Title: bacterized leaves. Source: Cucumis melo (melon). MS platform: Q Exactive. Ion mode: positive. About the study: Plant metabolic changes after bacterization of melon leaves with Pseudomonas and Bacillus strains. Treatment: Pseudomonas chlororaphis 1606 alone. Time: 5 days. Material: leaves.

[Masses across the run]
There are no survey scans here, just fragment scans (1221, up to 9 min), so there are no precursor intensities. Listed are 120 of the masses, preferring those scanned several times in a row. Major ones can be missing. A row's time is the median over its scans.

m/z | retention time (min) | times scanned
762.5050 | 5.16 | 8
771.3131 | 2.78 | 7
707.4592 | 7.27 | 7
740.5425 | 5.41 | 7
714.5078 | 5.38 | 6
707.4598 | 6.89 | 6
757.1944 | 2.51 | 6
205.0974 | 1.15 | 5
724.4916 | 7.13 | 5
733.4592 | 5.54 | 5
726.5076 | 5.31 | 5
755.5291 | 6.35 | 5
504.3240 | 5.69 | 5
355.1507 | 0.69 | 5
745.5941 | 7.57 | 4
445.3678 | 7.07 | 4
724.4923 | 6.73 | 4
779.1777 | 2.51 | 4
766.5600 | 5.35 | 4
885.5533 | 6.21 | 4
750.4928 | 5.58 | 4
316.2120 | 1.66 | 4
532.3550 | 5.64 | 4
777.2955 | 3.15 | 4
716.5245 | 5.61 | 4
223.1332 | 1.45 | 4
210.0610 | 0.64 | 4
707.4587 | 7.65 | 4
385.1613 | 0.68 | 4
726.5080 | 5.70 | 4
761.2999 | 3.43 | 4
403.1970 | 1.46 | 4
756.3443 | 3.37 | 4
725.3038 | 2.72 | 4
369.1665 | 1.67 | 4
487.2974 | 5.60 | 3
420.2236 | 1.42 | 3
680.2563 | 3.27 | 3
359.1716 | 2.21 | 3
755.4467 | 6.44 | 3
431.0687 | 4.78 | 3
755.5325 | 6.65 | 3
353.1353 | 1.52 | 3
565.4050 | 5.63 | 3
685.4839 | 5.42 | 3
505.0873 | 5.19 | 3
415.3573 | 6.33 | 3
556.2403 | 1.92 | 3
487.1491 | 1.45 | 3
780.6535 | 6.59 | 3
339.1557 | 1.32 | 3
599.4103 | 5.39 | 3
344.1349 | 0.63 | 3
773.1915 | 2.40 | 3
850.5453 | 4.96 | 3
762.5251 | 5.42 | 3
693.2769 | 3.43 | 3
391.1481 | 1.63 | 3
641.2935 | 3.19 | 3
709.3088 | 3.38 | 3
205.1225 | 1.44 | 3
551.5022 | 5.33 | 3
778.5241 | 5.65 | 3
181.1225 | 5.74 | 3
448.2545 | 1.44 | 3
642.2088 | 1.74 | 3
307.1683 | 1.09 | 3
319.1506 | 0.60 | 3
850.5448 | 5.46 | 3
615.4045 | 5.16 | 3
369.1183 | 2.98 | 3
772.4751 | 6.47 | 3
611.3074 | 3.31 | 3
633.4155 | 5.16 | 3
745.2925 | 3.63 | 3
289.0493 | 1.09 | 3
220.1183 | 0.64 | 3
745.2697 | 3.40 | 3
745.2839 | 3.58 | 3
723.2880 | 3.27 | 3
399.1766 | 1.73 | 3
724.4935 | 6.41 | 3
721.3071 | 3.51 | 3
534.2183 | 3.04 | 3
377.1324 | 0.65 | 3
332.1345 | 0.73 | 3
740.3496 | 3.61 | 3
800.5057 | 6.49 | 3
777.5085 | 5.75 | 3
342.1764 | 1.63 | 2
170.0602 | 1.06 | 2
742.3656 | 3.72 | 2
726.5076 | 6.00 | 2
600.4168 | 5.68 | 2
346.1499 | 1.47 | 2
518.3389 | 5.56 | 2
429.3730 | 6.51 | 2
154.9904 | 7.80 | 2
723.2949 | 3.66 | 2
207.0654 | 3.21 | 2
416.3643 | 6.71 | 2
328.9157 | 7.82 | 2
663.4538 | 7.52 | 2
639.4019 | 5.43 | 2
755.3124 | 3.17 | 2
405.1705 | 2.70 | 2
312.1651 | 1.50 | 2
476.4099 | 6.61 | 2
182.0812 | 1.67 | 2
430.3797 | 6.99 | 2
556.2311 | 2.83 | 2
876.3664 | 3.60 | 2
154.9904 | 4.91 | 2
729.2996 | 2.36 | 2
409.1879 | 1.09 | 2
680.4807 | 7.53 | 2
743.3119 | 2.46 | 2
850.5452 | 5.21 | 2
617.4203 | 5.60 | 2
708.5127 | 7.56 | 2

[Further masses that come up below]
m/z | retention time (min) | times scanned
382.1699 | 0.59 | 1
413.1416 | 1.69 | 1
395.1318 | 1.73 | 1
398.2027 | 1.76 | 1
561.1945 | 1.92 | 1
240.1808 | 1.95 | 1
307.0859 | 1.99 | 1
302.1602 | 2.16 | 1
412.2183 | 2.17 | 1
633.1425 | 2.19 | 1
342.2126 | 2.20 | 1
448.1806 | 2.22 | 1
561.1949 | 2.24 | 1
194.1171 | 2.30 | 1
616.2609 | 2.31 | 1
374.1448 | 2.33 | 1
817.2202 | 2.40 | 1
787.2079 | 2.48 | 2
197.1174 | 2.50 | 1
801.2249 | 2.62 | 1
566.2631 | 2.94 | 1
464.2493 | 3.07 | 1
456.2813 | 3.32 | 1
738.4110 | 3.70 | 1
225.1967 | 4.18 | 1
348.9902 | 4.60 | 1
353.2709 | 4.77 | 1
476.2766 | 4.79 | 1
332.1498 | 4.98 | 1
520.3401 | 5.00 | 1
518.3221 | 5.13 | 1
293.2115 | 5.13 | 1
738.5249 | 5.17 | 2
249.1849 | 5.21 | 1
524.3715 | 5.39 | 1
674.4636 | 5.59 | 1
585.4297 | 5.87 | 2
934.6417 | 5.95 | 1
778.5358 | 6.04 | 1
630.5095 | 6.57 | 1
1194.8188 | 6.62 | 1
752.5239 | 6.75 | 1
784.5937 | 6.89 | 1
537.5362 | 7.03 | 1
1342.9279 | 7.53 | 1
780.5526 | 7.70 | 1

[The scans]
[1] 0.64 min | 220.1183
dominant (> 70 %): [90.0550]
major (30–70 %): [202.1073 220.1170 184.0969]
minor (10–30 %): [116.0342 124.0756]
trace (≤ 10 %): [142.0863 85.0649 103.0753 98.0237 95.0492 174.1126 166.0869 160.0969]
Putatively pantothenic acid (C9H17NO5, [M+H]+): CC(C)(CO)C(O)C(=O)NCCC(=O)O.
Peak formulas, by exact mass: 85.0649 = C5H9O+; 90.0550 = C3H8NO2+; 95.0492 = C6H7O+; 98.0237 = C4H4NO2+; 103.0753 = C5H11O2+; 116.0342 = C4H6NO3+; 124.0756 = C7H10NO+; 142.0863 = C7H12NO2+ loss of C2H6O3; 160.0969 = C7H14NO3+ loss of C2H4O2; 166.0869 = C9H12NO2+ loss of 3 H2O; 174.1126 = C8H16NO3+ loss of CH2O2; 184.0969 = C9H14NO3+ loss of 2 H2O; 202.1073 = C9H16NO4+ loss of H2O; 220.1170 = precursor

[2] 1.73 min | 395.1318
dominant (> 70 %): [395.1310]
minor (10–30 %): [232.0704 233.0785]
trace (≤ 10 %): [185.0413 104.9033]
Syringin, COc1cc(C=CCO)cc(OC)c1OC1OC(CO)C(O)C(O)C1O or a close isomer (C17H24O9, [M+Na]+).
Peak formulas, by exact mass: 185.0413 = C6H10NaO5+; 232.0704 = C11H13NaO4+•; 233.0785 = C11H14NaO4+; 395.1310 = precursor

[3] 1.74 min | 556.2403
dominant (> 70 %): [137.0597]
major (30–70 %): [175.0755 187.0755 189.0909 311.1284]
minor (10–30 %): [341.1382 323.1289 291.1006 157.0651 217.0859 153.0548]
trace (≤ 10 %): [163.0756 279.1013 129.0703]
[M+NH4]+ of C26H34O12; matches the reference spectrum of COc1cc(C(O)C2COC(c3ccc(OC4OC(CO)C(O)C(O)C4O)c(OC)c3)C2CO)ccc1O. Isomers are not excluded.
Peak formulas, by exact mass: 137.0597 = C8H9O2+; 153.0548 = C8H9O3+; 157.0651 = C11H9O+; 163.0756 = C10H11O2+; 175.0755 = C11H11O2+; 187.0755 = C12H11O2+; 189.0909 = C12H13O2+; 217.0859 = C13H13O3+; 279.1013 = C18H15O3+; 291.1006 = C19H15O3+

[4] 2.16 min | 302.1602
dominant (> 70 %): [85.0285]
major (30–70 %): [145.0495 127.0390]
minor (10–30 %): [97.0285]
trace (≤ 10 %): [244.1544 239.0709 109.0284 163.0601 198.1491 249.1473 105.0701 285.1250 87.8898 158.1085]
[M+NH4]+ of C14H20O6; probably Phenylethyl 2-Glucoside, OCC1OC(OCCc2ccccc2)C(O)C(O)C1O or a near isomer.
Peak formulas, by exact mass: 85.0285 = C4H5O2+; 97.0285 = C5H5O2+; 105.0701 = C8H9+; 109.0284 = C6H5O2+; 127.0390 = C6H7O3+; 145.0495 = C6H9O4+; 163.0601 = C6H11O5+; 198.1491 = C11H20NO2+; 244.1544 = C12H22NO4+ loss of C2H2O2

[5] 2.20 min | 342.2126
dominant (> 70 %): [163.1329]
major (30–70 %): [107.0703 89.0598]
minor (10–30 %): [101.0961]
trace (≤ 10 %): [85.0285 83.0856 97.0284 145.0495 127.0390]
[M+NH4]+ of C14H28O8; probably CCCCOCCOCCOC1OC(CO)C(O)C(O)C1O or a near isomer.
Peak formulas, by exact mass: 85.0285 = C4H5O2+; 89.0598 = C4H9O2+; 101.0961 = C6H13O+; 107.0703 = C4H11O3+; 163.1329 = C8H19O3+

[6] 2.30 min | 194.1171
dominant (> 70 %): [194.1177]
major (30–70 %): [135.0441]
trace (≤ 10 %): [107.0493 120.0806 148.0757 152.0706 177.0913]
Tentatively (4-carboxyphenyl)methyl-trimethylazanium, C[N+](C)(C)Cc1ccc(C(=O)O)cc1 (C11H16NO2, [M]+).
Peak formulas, by exact mass: 107.0493 = C7H7O+ loss of C4H9NO; 120.0806 = C8H10N+ loss of C3H6O2; 135.0441 = C8H7O2+ loss of C3H9N; 194.1177 = precursor
Chance of each structure for C11H16NO2 [M]+: 0.54 (4-carboxyphenyl)methyl-trimethylazanium, C[N+](C)(C)Cc1ccc(C(=O)O)cc1; 0.06 (3-carboxyphenyl)methyl-trimethylazanium, C[N+](C)(C)Cc1cccc(C(=O)O)c1; 0.40 other

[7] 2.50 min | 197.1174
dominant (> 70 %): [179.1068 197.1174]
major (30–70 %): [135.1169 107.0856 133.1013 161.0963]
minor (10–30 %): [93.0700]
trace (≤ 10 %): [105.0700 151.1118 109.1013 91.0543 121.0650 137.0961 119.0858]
Loliolide, C11H16O3, [M+H]+, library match (level 2). SMILES CC1(C)CC(O)CC2(C)OC(=O)C=C12 Isomers are not excluded.
Peak formulas, by exact mass: 91.0543 = C7H7+; 93.0700 = C7H9+; 105.0700 = C8H9+ loss of C3H8O3; 107.0856 = C8H11+ loss of C3H6O3; 109.1013 = C8H13+ loss of C3H4O3; 119.0858 = C9H11+ loss of C2H6O3; 121.0650 = C8H9O+ loss of C3H8O2; 133.1013 = C10H13+ loss of CH2O2 + H2O; 135.1169 = C10H15+ loss of CH2O3; 137.0961 = C9H13O+ loss of C2H4O2; 151.1118 = C10H15O+ loss of CH2O2; 161.0963 = C11H13O+ loss of 2 H2O; 179.1068 = C11H15O2+ loss of H2O; 197.1174 = precursor

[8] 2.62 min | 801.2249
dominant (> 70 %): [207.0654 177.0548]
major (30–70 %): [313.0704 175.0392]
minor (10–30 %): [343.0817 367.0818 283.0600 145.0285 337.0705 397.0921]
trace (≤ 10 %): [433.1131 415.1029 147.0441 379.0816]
[M+H]+ of C38H40O19; a weak lead is 6'''-O-Sinapoylsaponarin, COc1cc(C=CC(=O)OCC2OC(Oc3cc4oc(-c5ccc(O)cc5)cc(=O)c4c(O)c3C3OC(CO)C(O)C(O)C3O)C(O)C(O)C2O)cc(OC)c1O or something close to it.
Peak formulas, by exact mass: 145.0285 = C9H5O2+; 147.0441 = C9H7O2+; 175.0392 = C10H7O3+; 177.0548 = C10H9O3+; 207.0654 = C11H11O4+; 283.0600 = C16H11O5+; 313.0704 = C17H13O6+; 337.0705 = C19H13O6+; 343.0817 = C18H15O7+; 367.0818 = C20H15O7+; 379.0816 = C21H15O7+; 397.0921 = C21H17O8+; 415.1029 = C21H19O9+; 433.1131 = C21H21O10+
Chance of each structure for C38H40O19 [M+H]+: 0.15 6'''-O-Sinapoylsaponarin, COc1cc(C=CC(=O)OCC2OC(Oc3cc4oc(-c5ccc(O)cc5)cc(=O)c4c(O)c3C3OC(CO)C(O)C(O)C3O)C(O)C(O)C2O)cc(OC)c1O; 0.09 2''-O-(6-sinapoylglucosyl)isovitexin, COc1cc(C=CC(=O)OCC2OC(OC3C(c4c(O)cc5oc(-c6ccc(O)cc6)cc(=O)c5c4O)OC(CO)C(O)C3O)C(O)C(O)C2O)cc(OC)c1O; 0.76 other

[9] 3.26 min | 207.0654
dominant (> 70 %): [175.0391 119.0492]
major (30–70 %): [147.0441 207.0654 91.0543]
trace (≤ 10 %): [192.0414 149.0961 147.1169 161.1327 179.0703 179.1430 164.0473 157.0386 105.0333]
[M+H-H2O]+ of Sinapic acid (C11H12O5); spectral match. COc1cc(C=CC(=O)O)cc(OC)c1O Isomers are not excluded.
Peak formulas, by exact mass: 91.0543 = C7H7+ benzyl/tropylium; 105.0333 = C7H5O+; 119.0492 = C8H7O+ loss of C3H4O3; 147.0441 = C9H7O2+ coumaroyl acylium; 175.0391 = C10H7O3+ loss of CH4O; 179.0703 = C10H11O3+ loss of CO; 207.0654 = precursor

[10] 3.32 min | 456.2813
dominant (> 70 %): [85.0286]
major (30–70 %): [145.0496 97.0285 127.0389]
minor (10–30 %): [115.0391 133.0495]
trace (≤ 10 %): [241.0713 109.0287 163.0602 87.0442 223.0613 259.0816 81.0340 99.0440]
[M+NH4]+ of C20H38O10; a weak lead is CCCCCCCCOC1OC(COC2OC(C)C(O)C(O)C2O)C(O)C(O)C1O or something close to it.
Peak formulas, by exact mass: 85.0286 = C4H5O2+; 87.0442 = C4H7O2+; 97.0285 = C5H5O2+; 109.0287 = C6H5O2+; 115.0391 = C5H7O3+; 127.0389 = C6H7O3+; 133.0495 = C5H9O4+; 145.0496 = C6H9O4+; 163.0602 = C6H11O5+; 241.0713 = C11H13O6+

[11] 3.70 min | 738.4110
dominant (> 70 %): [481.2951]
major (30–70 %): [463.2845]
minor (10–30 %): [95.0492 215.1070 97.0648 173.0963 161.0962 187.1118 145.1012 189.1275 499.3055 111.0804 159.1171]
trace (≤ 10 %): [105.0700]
[M+NH4]+ of C38H56O13; probably Cucurbitacin B 2-O-beta-D-glucoside, CC(=O)OC(C)(C)C=CC(=O)C(C)(O)C1C(O)CC2(C)C3CC=C4C(CC(OC5OC(CO)C(O)C(O)C5O)C(=O)C4(C)C)C3(C)C(=O)CC12C or a near isomer.
Peak formulas, by exact mass: 95.0492 = C6H7O+; 97.0648 = C6H9O+; 105.0700 = C8H9+; 111.0804 = C7H11O+; 145.1012 = C11H13+; 159.1171 = C12H15+; 161.0962 = C11H13O+; 173.0963 = C12H13O+; 187.1118 = C13H15O+; 189.1275 = C13H17O+; 215.1070 = C14H15O2+; 481.2951 = C30H41O5+; 499.3055 = C30H43O6+

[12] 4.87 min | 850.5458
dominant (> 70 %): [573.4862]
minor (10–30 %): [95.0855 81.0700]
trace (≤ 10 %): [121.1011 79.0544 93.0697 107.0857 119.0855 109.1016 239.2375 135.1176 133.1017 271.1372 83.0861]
Fragments are those of a phosphatidylinositol. Mass fits PI 34:3, C43H77O13P, as [M+NH4]+.
Peak formulas, by exact mass: 79.0544 = C6H7+; 81.0700 = C6H9+; 93.0697 = C7H9+; 95.0855 = C7H11+; 107.0857 = C8H11+; 109.1016 = C8H13+; 119.0855 = C9H11+; 121.1011 = C9H13+; 239.2375 = C16H31O+; 573.4862 = C37H65O4+

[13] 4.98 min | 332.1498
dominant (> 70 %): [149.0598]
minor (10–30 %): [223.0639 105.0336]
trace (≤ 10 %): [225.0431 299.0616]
[M+NH4]+ of C18H18O5: Diethylene glycol dibenzoate, O=C(OCCOCCOC(=O)c1ccccc1)c1ccccc1. Class: Benzene and substituted derivatives.
Peak formulas, by exact mass: 105.0336 = C7H5O+ benzoyl; 149.0598 = C9H9O2+
Chance of each structure for C18H18O5 [M+NH4]+: 0.95 Diethylene glycol dibenzoate, O=C(OCCOCCOC(=O)c1ccccc1)c1ccccc1; 0.05 other

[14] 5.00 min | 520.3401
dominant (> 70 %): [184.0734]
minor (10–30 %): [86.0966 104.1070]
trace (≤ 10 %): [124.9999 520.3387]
lysophosphatidylcholine; LPC 18:2; C26H50NO7P; [M+H]+. Double-bond position and branching are not determined.
Peak formulas, by exact mass: 86.0966 = C5H12N+; 104.1070 = C5H14NO+; 124.9999 = C2H6O4P+; 184.0734 = C5H15NO4P+; 520.3387 = precursor

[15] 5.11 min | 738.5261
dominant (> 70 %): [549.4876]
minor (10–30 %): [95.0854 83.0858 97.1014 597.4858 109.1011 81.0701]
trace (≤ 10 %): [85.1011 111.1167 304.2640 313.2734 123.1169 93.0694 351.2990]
Lipid: PG 32:1 (C38H73O10P, [M+NH4]+). Only the total of carbons and double bonds is known.
Peak formulas, by exact mass: 81.0701 = C6H9+; 83.0858 = C6H11+; 85.1011 = C6H13+; 95.0854 = C7H11+; 97.1014 = C7H13+; 109.1011 = C8H13+; 111.1167 = C8H15+; 549.4876 = C35H65O4+; 597.4858 = C32H70O7P+

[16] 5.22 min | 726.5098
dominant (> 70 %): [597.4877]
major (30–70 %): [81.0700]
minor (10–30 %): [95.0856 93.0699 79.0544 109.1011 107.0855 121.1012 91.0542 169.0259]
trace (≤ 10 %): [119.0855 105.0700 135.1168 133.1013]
[M+NH4]+ of C40H69O8P; a weak lead is CCC=CCC=CCC=CCCCCCCCC(=O)OC(COC(=O)CCCCCCCC=CCC=CCCCCC)COP(=O)(O)OC or something close to it.
Peak formulas, by exact mass: 79.0544 = C6H7+; 81.0700 = C6H9+; 91.0542 = C7H7+; 93.0699 = C7H9+; 95.0856 = C7H11+; 105.0700 = C8H9+; 107.0855 = C8H11+; 109.1011 = C8H13+; 119.0855 = C9H11+; 121.1012 = C9H13+; 133.1013 = C10H13+; 135.1168 = C10H15+; 169.0259 = C4H10O5P+

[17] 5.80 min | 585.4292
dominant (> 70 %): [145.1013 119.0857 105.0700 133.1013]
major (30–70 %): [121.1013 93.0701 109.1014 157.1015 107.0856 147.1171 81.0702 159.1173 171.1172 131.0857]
Level 3: C40H56O3 | [M+H]+ | Antheraxanthin or isomer | C1C(C)=C(C=CC(C)=CC=CC(C)=CC=CC=C(C)C=CC=C(C)C=CC23OC2(C)CC(O)CC3(C)C)C(C)(C)CC1O.
Peak formulas, by exact mass: 93.0701 = C7H9+; 105.0700 = C8H9+; 107.0856 = C8H11+; 109.1014 = C8H13+; 119.0857 = C9H11+; 121.1013 = C9H13+; 131.0857 = C10H11+; 133.1013 = C10H13+; 145.1013 = C11H13+; 147.1171 = C11H15+; 157.1015 = C12H13+; 159.1173 = C12H15+; 171.1172 = C13H15+

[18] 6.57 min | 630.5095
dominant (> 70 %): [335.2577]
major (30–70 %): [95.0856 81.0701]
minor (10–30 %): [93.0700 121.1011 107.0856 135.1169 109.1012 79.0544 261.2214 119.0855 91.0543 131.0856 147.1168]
diacylglycerol; DG 18:3_18:3; C39H64O5; [M+NH4]+.
Peak formulas, by exact mass: 79.0544 = C6H7+; 81.0701 = C6H9+; 91.0543 = C7H7+; 93.0700 = C7H9+; 95.0856 = C7H11+; 107.0856 = C8H11+; 109.1012 = C8H13+; 119.0855 = C9H11+; 121.1011 = C9H13+; 131.0856 = C10H11+; 135.1169 = C10H15+; 147.1168 = C11H15+; 261.2214 = C18H29O+; 335.2577 = C21H35O3+

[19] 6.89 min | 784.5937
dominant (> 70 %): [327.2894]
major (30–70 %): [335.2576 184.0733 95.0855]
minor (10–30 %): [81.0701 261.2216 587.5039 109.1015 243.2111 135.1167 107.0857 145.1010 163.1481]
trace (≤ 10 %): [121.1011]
Level 3: MGDG 17:0_18:3 | C44H78O10 | [M+NH4]+. Chain lengths come from the fragments; sn-positions and double-bond positions are open.
Peak formulas, by exact mass: 81.0701 = C6H9+; 95.0855 = C7H11+; 107.0857 = C8H11+; 109.1015 = C8H13+; 121.1011 = C9H13+; 135.1167 = C10H15+; 145.1010 = C11H13+; 163.1481 = C12H19+; 243.2111 = C18H27+; 261.2216 = C18H29O+; 327.2894 = C20H39O3+; 335.2576 = C21H35O3+; 587.5039 = C38H67O4+

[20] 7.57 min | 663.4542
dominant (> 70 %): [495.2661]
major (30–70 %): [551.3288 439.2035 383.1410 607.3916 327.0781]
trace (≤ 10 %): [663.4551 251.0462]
[M+H]+ of Tris(2,4-di-tert-butylphenyl)phosphate (C42H63O4P); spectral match. CC(C)(C)c1ccc(OP(=O)(Oc2ccc(C(C)(C)C)cc2C(C)(C)C)Oc2ccc(C(C)(C)C)cc2C(C)(C)C)c(C(C)(C)C)c1.
Peak formulas, by exact mass: 383.1410 = C22H24O4P+; 439.2035 = C26H32O4P+; 495.2661 = C30H40O4P+; 551.3288 = C34H48O4P+; 607.3916 = C38H56O4P+ loss of C4H8; 663.4551 = precursor

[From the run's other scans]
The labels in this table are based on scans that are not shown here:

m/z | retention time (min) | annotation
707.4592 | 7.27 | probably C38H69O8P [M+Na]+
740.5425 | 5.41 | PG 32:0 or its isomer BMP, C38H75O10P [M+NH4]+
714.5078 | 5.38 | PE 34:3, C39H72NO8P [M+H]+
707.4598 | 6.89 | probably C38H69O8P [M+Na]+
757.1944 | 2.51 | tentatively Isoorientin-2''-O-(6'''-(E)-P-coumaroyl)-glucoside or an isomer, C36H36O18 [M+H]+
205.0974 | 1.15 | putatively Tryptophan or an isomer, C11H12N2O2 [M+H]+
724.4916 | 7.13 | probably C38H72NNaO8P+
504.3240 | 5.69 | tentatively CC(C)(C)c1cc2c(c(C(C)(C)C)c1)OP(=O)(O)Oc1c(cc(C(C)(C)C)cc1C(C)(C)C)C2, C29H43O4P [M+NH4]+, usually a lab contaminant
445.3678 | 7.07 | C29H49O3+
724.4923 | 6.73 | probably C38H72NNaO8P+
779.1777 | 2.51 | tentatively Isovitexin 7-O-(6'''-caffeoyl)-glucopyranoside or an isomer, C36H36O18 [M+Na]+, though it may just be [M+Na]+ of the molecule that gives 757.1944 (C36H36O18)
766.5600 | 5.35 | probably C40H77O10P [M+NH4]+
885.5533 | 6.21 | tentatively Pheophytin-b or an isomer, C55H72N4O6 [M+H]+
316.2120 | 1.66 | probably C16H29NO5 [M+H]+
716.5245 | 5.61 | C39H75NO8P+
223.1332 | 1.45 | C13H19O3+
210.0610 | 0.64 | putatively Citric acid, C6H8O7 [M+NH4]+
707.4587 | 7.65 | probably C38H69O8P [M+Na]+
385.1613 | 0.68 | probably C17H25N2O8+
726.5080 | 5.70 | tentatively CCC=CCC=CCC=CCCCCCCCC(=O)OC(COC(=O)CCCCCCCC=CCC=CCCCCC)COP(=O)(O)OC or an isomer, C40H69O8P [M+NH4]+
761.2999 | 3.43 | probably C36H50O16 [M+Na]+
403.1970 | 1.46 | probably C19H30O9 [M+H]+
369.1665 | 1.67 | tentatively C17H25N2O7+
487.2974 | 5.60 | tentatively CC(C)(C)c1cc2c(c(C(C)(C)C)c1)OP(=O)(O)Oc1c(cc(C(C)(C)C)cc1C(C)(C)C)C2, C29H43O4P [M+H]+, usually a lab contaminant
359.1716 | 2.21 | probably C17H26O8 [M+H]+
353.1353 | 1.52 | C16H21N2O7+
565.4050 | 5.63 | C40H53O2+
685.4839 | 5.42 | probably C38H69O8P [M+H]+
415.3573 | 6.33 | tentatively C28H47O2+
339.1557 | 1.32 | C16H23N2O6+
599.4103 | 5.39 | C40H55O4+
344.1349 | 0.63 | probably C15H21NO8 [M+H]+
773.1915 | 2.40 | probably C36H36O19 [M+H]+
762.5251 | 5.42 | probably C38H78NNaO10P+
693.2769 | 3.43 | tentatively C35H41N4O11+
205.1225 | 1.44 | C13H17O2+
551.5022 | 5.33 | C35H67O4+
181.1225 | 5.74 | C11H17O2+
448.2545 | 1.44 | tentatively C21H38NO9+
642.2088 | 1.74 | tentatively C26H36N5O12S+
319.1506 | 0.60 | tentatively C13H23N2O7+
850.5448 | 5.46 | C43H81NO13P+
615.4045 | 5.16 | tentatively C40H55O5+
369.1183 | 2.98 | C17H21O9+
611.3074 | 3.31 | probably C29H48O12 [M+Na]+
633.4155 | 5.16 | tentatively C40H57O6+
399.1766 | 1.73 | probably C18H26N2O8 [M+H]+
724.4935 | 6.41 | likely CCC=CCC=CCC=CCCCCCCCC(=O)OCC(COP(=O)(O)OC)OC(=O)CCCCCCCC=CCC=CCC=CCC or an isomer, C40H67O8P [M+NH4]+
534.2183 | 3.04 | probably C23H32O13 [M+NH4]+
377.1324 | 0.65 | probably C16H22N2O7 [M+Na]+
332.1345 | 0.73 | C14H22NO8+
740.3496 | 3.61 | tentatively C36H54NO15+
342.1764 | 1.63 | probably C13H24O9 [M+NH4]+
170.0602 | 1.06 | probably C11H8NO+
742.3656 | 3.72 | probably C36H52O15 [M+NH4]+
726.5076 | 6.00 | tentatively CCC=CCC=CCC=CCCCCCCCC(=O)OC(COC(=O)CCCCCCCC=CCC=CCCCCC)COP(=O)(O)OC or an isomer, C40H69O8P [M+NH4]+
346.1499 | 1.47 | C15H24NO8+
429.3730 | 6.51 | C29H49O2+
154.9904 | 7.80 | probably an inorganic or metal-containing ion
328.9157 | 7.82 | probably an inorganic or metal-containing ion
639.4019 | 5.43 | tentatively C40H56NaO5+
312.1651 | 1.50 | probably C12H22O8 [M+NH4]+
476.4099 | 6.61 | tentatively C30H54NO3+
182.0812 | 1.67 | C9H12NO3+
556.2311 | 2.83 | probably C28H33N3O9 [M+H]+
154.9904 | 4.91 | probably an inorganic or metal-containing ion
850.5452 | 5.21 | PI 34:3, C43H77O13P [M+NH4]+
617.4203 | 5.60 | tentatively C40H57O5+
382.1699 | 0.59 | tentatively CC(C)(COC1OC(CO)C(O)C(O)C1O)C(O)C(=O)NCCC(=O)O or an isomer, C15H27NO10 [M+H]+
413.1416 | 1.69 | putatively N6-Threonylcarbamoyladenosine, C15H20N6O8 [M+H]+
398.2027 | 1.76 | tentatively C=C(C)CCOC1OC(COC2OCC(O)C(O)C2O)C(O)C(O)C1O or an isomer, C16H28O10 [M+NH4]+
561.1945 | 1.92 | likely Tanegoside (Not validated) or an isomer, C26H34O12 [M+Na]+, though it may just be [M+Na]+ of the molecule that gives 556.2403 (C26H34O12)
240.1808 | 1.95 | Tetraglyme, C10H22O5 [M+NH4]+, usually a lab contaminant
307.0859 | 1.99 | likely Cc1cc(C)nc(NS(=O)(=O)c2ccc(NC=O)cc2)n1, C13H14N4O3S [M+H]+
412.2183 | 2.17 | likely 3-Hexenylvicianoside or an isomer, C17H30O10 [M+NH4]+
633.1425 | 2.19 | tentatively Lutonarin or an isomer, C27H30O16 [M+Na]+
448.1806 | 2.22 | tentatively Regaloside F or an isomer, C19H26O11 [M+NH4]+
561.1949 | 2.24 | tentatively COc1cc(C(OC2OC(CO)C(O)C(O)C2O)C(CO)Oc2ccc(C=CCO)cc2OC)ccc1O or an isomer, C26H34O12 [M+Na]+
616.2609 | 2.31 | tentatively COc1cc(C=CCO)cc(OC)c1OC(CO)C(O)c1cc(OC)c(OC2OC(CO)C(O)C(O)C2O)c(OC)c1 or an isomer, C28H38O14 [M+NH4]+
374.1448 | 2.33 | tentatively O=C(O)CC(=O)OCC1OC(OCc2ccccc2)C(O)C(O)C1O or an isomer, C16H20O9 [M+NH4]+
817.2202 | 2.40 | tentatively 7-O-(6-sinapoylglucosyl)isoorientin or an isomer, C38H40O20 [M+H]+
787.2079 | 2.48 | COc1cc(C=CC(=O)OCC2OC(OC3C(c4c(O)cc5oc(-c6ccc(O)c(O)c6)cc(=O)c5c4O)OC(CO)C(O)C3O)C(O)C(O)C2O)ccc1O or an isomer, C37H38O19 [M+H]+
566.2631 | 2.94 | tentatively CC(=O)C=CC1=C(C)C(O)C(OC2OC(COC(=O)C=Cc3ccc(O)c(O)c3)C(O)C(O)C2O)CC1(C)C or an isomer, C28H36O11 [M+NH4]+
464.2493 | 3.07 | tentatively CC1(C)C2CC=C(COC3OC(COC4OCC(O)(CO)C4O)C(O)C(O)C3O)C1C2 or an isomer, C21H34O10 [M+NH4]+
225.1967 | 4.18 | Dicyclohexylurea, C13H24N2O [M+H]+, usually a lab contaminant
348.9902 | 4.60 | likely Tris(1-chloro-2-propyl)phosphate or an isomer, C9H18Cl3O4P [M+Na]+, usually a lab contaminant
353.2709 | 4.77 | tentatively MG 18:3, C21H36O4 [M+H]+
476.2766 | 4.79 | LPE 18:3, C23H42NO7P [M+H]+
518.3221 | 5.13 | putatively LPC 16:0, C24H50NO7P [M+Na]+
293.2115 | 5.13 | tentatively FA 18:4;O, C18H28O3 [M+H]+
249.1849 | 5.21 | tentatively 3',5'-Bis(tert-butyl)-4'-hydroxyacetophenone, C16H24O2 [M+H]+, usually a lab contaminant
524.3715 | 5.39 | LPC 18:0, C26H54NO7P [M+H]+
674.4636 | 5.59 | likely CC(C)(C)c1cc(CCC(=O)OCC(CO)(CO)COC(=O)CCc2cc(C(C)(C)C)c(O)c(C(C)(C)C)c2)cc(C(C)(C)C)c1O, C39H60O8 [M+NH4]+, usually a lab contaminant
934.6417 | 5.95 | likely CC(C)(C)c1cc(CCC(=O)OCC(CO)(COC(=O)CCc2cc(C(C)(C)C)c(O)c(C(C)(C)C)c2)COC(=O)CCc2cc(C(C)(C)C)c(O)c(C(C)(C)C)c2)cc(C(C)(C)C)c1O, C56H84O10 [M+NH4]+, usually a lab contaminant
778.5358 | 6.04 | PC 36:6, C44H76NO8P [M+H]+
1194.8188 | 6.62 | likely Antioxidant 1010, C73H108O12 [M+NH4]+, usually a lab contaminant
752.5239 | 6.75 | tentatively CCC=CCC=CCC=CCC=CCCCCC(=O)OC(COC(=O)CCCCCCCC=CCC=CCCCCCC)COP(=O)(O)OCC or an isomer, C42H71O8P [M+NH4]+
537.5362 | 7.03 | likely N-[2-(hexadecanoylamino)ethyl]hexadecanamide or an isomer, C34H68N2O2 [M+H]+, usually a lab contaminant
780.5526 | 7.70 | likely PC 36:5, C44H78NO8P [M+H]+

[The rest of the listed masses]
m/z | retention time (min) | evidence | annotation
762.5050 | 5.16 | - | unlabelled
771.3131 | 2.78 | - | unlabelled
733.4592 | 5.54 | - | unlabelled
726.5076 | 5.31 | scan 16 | tentatively CCC=CCC=CCC=CCCCCCCCC(=O)OC(COC(=O)CCCCCCCC=CCC=CCCCCC)COP(=O)(O)OC or an isomer, C40H69O8P [M+NH4]+
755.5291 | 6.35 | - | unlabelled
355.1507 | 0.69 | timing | probably [M+H]+ of the molecule that gives 377.1324 (C16H22N2O7)
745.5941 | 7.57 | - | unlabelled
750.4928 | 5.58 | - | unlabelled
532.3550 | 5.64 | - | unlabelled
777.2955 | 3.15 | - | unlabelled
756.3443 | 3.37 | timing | probably [M+NH4]+ of the molecule that gives 761.2999 (C36H50O16)
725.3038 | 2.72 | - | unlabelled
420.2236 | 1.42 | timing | probably [M+NH4]+ of the molecule that gives 403.1970 (C19H30O9)
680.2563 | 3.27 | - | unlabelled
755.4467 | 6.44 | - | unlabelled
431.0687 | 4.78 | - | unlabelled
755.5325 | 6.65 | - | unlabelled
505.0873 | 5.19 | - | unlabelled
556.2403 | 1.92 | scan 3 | putatively COc1cc(C(O)C2COC(c3ccc(OC4OC(CO)C(O)C(O)C4O)c(OC)c3)C2CO)ccc1O or an isomer, C26H34O12 [M+NH4]+
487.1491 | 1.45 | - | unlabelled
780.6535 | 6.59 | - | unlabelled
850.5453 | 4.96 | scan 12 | PI 34:3, C43H77O13P [M+NH4]+
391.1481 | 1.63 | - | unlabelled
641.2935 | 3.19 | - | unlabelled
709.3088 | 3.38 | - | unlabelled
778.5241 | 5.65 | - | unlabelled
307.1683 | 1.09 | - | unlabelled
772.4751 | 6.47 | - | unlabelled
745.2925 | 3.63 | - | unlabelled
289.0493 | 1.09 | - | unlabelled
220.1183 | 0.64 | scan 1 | putatively pantothenic acid, C9H17NO5 [M+H]+
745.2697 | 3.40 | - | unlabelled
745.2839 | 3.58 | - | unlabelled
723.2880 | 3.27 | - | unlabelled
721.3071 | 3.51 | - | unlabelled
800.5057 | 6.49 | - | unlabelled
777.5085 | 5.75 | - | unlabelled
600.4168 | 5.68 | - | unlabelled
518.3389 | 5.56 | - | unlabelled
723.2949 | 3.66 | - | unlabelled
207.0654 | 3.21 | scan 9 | putatively Sinapic acid, C11H12O5 [M+H-H2O]+
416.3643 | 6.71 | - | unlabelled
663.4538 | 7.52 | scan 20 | putatively Tris(2,4-di-tert-butylphenyl)phosphate, C42H63O4P [M+H]+, usually a lab contaminant
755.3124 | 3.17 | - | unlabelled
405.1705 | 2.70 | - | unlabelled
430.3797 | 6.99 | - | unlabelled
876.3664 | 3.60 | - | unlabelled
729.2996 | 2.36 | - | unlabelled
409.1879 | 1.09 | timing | probably [2M+H]+ of the molecule that gives 205.0974 (putatively Tryptophan or an isomer)
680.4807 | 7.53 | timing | probably [M+NH4]+ of the molecule that gives 663.4538 (putatively Tris(2,4-di-tert-butylphenyl)phosphate), usually a lab contaminant
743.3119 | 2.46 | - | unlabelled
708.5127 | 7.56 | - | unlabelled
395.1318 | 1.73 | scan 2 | Syringin or an isomer, C17H24O9 [M+Na]+
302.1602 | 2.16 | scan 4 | likely Phenylethyl 2-Glucoside or an isomer, C14H20O6 [M+NH4]+
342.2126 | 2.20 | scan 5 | likely CCCCOCCOCCOC1OC(CO)C(O)C(O)C1O or an isomer, C14H28O8 [M+NH4]+, usually a lab contaminant
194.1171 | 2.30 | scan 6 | tentatively (4-carboxyphenyl)methyl-trimethylazanium, C11H16NO2 [M]+, usually a lab contaminant
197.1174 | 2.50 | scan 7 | putatively Loliolide, C11H16O3 [M+H]+
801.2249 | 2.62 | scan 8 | tentatively 6'''-O-Sinapoylsaponarin or an isomer, C38H40O19 [M+H]+
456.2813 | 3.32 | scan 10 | tentatively CCCCCCCCOC1OC(COC2OC(C)C(O)C(O)C2O)C(O)C(O)C1O or an isomer, C20H38O10 [M+NH4]+
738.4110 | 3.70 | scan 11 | likely Cucurbitacin B 2-O-beta-D-glucoside or an isomer, C38H56O13 [M+NH4]+
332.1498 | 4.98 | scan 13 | Diethylene glycol dibenzoate, C18H18O5 [M+NH4]+, usually a lab contaminant
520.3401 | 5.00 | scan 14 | LPC 18:2, C26H50NO7P [M+H]+
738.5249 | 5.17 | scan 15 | PG 32:1 or its isomer BMP, C38H73O10P [M+NH4]+
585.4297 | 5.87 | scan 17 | tentatively Antheraxanthin or an isomer, C40H56O3 [M+H]+
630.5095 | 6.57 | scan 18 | DG 18:3_18:3, C39H64O5 [M+NH4]+
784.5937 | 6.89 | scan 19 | MGDG 17:0_18:3, C44H78O10 [M+NH4]+
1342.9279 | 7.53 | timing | probably [2M+NH4]+ of the molecule that gives 663.4538 (putatively Tris(2,4-di-tert-butylphenyl)phosphate), usually a lab contaminant

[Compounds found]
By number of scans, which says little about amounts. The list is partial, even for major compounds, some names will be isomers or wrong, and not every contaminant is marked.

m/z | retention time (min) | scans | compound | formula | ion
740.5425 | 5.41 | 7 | PG 32:0 or its isomer BMP | C38H75O10P | [M+NH4]+
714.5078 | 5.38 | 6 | PE 34:3 | C39H72NO8P | [M+H]+
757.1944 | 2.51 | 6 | tentatively Isoorientin-2''-O-(6'''-(E)-P-coumaroyl)-glucoside or an isomer | C36H36O18 | [M+H]+
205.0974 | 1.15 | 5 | putatively Tryptophan or an isomer | C11H12N2O2 | [M+H]+
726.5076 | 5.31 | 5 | tentatively CCC=CCC=CCC=CCCCCCCCC(=O)OC(COC(=O)CCCCCCCC=CCC=CCCCCC)COP(=O)(O)OC or an isomer | C40H69O8P | [M+NH4]+
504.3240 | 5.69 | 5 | tentatively CC(C)(C)c1cc2c(c(C(C)(C)C)c1)OP(=O)(O)Oc1c(cc(C(C)(C)C)cc1C(C)(C)C)C2, usually a lab contaminant | C29H43O4P | [M+NH4]+
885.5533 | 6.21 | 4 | tentatively Pheophytin-b or an isomer | C55H72N4O6 | [M+H]+
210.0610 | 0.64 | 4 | putatively Citric acid | C6H8O7 | [M+NH4]+
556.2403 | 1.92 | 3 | putatively COc1cc(C(O)C2COC(c3ccc(OC4OC(CO)C(O)C(O)C4O)c(OC)c3)C2CO)ccc1O or an isomer | C26H34O12 | [M+NH4]+
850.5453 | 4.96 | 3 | PI 34:3 | C43H77O13P | [M+NH4]+
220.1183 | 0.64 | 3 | putatively pantothenic acid | C9H17NO5 | [M+H]+
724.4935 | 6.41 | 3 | likely CCC=CCC=CCC=CCCCCCCCC(=O)OCC(COP(=O)(O)OC)OC(=O)CCCCCCCC=CCC=CCC=CCC or an isomer | C40H67O8P | [M+NH4]+
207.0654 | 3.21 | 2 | putatively Sinapic acid | C11H12O5 | [M+H-H2O]+
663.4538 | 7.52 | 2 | putatively Tris(2,4-di-tert-butylphenyl)phosphate, usually a lab contaminant | C42H63O4P | [M+H]+
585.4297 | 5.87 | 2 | tentatively Antheraxanthin or an isomer | C40H56O3 | [M+H]+
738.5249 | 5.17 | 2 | PG 32:1 or its isomer BMP | C38H73O10P | [M+NH4]+
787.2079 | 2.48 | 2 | COc1cc(C=CC(=O)OCC2OC(OC3C(c4c(O)cc5oc(-c6ccc(O)c(O)c6)cc(=O)c5c4O)OC(CO)C(O)C3O)C(O)C(O)C2O)ccc1O or an isomer | C37H38O19 | [M+H]+
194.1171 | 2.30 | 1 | tentatively (4-carboxyphenyl)methyl-trimethylazanium, usually a lab contaminant | C11H16NO2 | [M]+
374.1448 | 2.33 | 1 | tentatively O=C(O)CC(=O)OCC1OC(OCc2ccccc2)C(O)C(O)C1O or an isomer | C16H20O9 | [M+NH4]+
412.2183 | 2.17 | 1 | likely 3-Hexenylvicianoside or an isomer | C17H30O10 | [M+NH4]+
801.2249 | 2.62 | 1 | tentatively 6'''-O-Sinapoylsaponarin or an isomer | C38H40O19 | [M+H]+
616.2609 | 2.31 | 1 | tentatively COc1cc(C=CCO)cc(OC)c1OC(CO)C(O)c1cc(OC)c(OC2OC(CO)C(O)C(O)C2O)c(OC)c1 or an isomer | C28H38O14 | [M+NH4]+
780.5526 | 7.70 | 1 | likely PC 36:5 | C44H78NO8P | [M+H]+
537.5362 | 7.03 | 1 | likely N-[2-(hexadecanoylamino)ethyl]hexadecanamide or an isomer, usually a lab contaminant | C34H68N2O2 | [M+H]+
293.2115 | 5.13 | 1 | tentatively FA 18:4;O | C18H28O3 | [M+H]+
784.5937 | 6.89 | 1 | MGDG 17:0_18:3 | C44H78O10 | [M+NH4]+
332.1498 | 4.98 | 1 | Diethylene glycol dibenzoate, usually a lab contaminant | C18H18O5 | [M+NH4]+
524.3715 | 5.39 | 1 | LPC 18:0 | C26H54NO7P | [M+H]+
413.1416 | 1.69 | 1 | putatively N6-Threonylcarbamoyladenosine | C15H20N6O8 | [M+H]+
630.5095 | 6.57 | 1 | DG 18:3_18:3 | C39H64O5 | [M+NH4]+
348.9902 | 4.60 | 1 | likely Tris(1-chloro-2-propyl)phosphate or an isomer, usually a lab contaminant | C9H18Cl3O4P | [M+Na]+
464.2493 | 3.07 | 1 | tentatively CC1(C)C2CC=C(COC3OC(COC4OCC(O)(CO)C4O)C(O)C(O)C3O)C1C2 or an isomer | C21H34O10 | [M+NH4]+
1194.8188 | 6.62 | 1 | likely Antioxidant 1010, usually a lab contaminant | C73H108O12 | [M+NH4]+
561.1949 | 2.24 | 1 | tentatively COc1cc(C(OC2OC(CO)C(O)C(O)C2O)C(CO)Oc2ccc(C=CCO)cc2OC)ccc1O or an isomer | C26H34O12 | [M+Na]+
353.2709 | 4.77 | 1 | tentatively MG 18:3 | C21H36O4 | [M+H]+
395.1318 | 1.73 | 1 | Syringin or an isomer | C17H24O9 | [M+Na]+
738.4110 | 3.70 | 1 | likely Cucurbitacin B 2-O-beta-D-glucoside or an isomer | C38H56O13 | [M+NH4]+
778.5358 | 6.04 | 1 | PC 36:6 | C44H76NO8P | [M+H]+
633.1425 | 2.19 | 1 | tentatively Lutonarin or an isomer | C27H30O16 | [M+Na]+
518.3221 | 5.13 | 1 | putatively LPC 16:0 | C24H50NO7P | [M+Na]+
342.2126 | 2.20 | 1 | likely CCCCOCCOCCOC1OC(CO)C(O)C(O)C1O or an isomer, usually a lab contaminant | C14H28O8 | [M+NH4]+
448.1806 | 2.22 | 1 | tentatively Regaloside F or an isomer | C19H26O11 | [M+NH4]+
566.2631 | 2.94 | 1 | tentatively CC(=O)C=CC1=C(C)C(O)C(OC2OC(COC(=O)C=Cc3ccc(O)c(O)c3)C(O)C(O)C2O)CC1(C)C or an isomer | C28H36O11 | [M+NH4]+
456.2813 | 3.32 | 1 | tentatively CCCCCCCCOC1OC(COC2OC(C)C(O)C(O)C2O)C(O)C(O)C1O or an isomer | C20H38O10 | [M+NH4]+
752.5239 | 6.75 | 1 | tentatively CCC=CCC=CCC=CCC=CCCCCC(=O)OC(COC(=O)CCCCCCCC=CCC=CCCCCCC)COP(=O)(O)OCC or an isomer | C42H71O8P | [M+NH4]+
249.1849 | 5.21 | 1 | tentatively 3',5'-Bis(tert-butyl)-4'-hydroxyacetophenone, usually a lab contaminant | C16H24O2 | [M+H]+
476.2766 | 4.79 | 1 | LPE 18:3 | C23H42NO7P | [M+H]+
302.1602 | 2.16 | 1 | likely Phenylethyl 2-Glucoside or an isomer | C14H20O6 | [M+NH4]+
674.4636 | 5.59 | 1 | likely CC(C)(C)c1cc(CCC(=O)OCC(CO)(CO)COC(=O)CCc2cc(C(C)(C)C)c(O)c(C(C)(C)C)c2)cc(C(C)(C)C)c1O, usually a lab contaminant | C39H60O8 | [M+NH4]+
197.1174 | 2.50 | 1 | putatively Loliolide | C11H16O3 | [M+H]+
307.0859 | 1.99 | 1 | likely Cc1cc(C)nc(NS(=O)(=O)c2ccc(NC=O)cc2)n1 | C13H14N4O3S | [M+H]+
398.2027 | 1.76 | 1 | tentatively C=C(C)CCOC1OC(COC2OCC(O)C(O)C2O)C(O)C(O)C1O or an isomer | C16H28O10 | [M+NH4]+
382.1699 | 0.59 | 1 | tentatively CC(C)(COC1OC(CO)C(O)C(O)C1O)C(O)C(=O)NCCC(=O)O or an isomer | C15H27NO10 | [M+H]+
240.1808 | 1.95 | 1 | Tetraglyme, usually a lab contaminant | C10H22O5 | [M+NH4]+
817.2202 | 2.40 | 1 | tentatively 7-O-(6-sinapoylglucosyl)isoorientin or an isomer | C38H40O20 | [M+H]+
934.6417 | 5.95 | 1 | likely CC(C)(C)c1cc(CCC(=O)OCC(CO)(COC(=O)CCc2cc(C(C)(C)C)c(O)c(C(C)(C)C)c2)COC(=O)CCc2cc(C(C)(C)C)c(O)c(C(C)(C)C)c2)cc(C(C)(C)C)c1O, usually a lab contaminant | C56H84O10 | [M+NH4]+
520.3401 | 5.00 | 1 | LPC 18:2 | C26H50NO7P | [M+H]+
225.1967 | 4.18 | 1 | Dicyclohexylurea, usually a lab contaminant | C13H24N2O | [M+H]+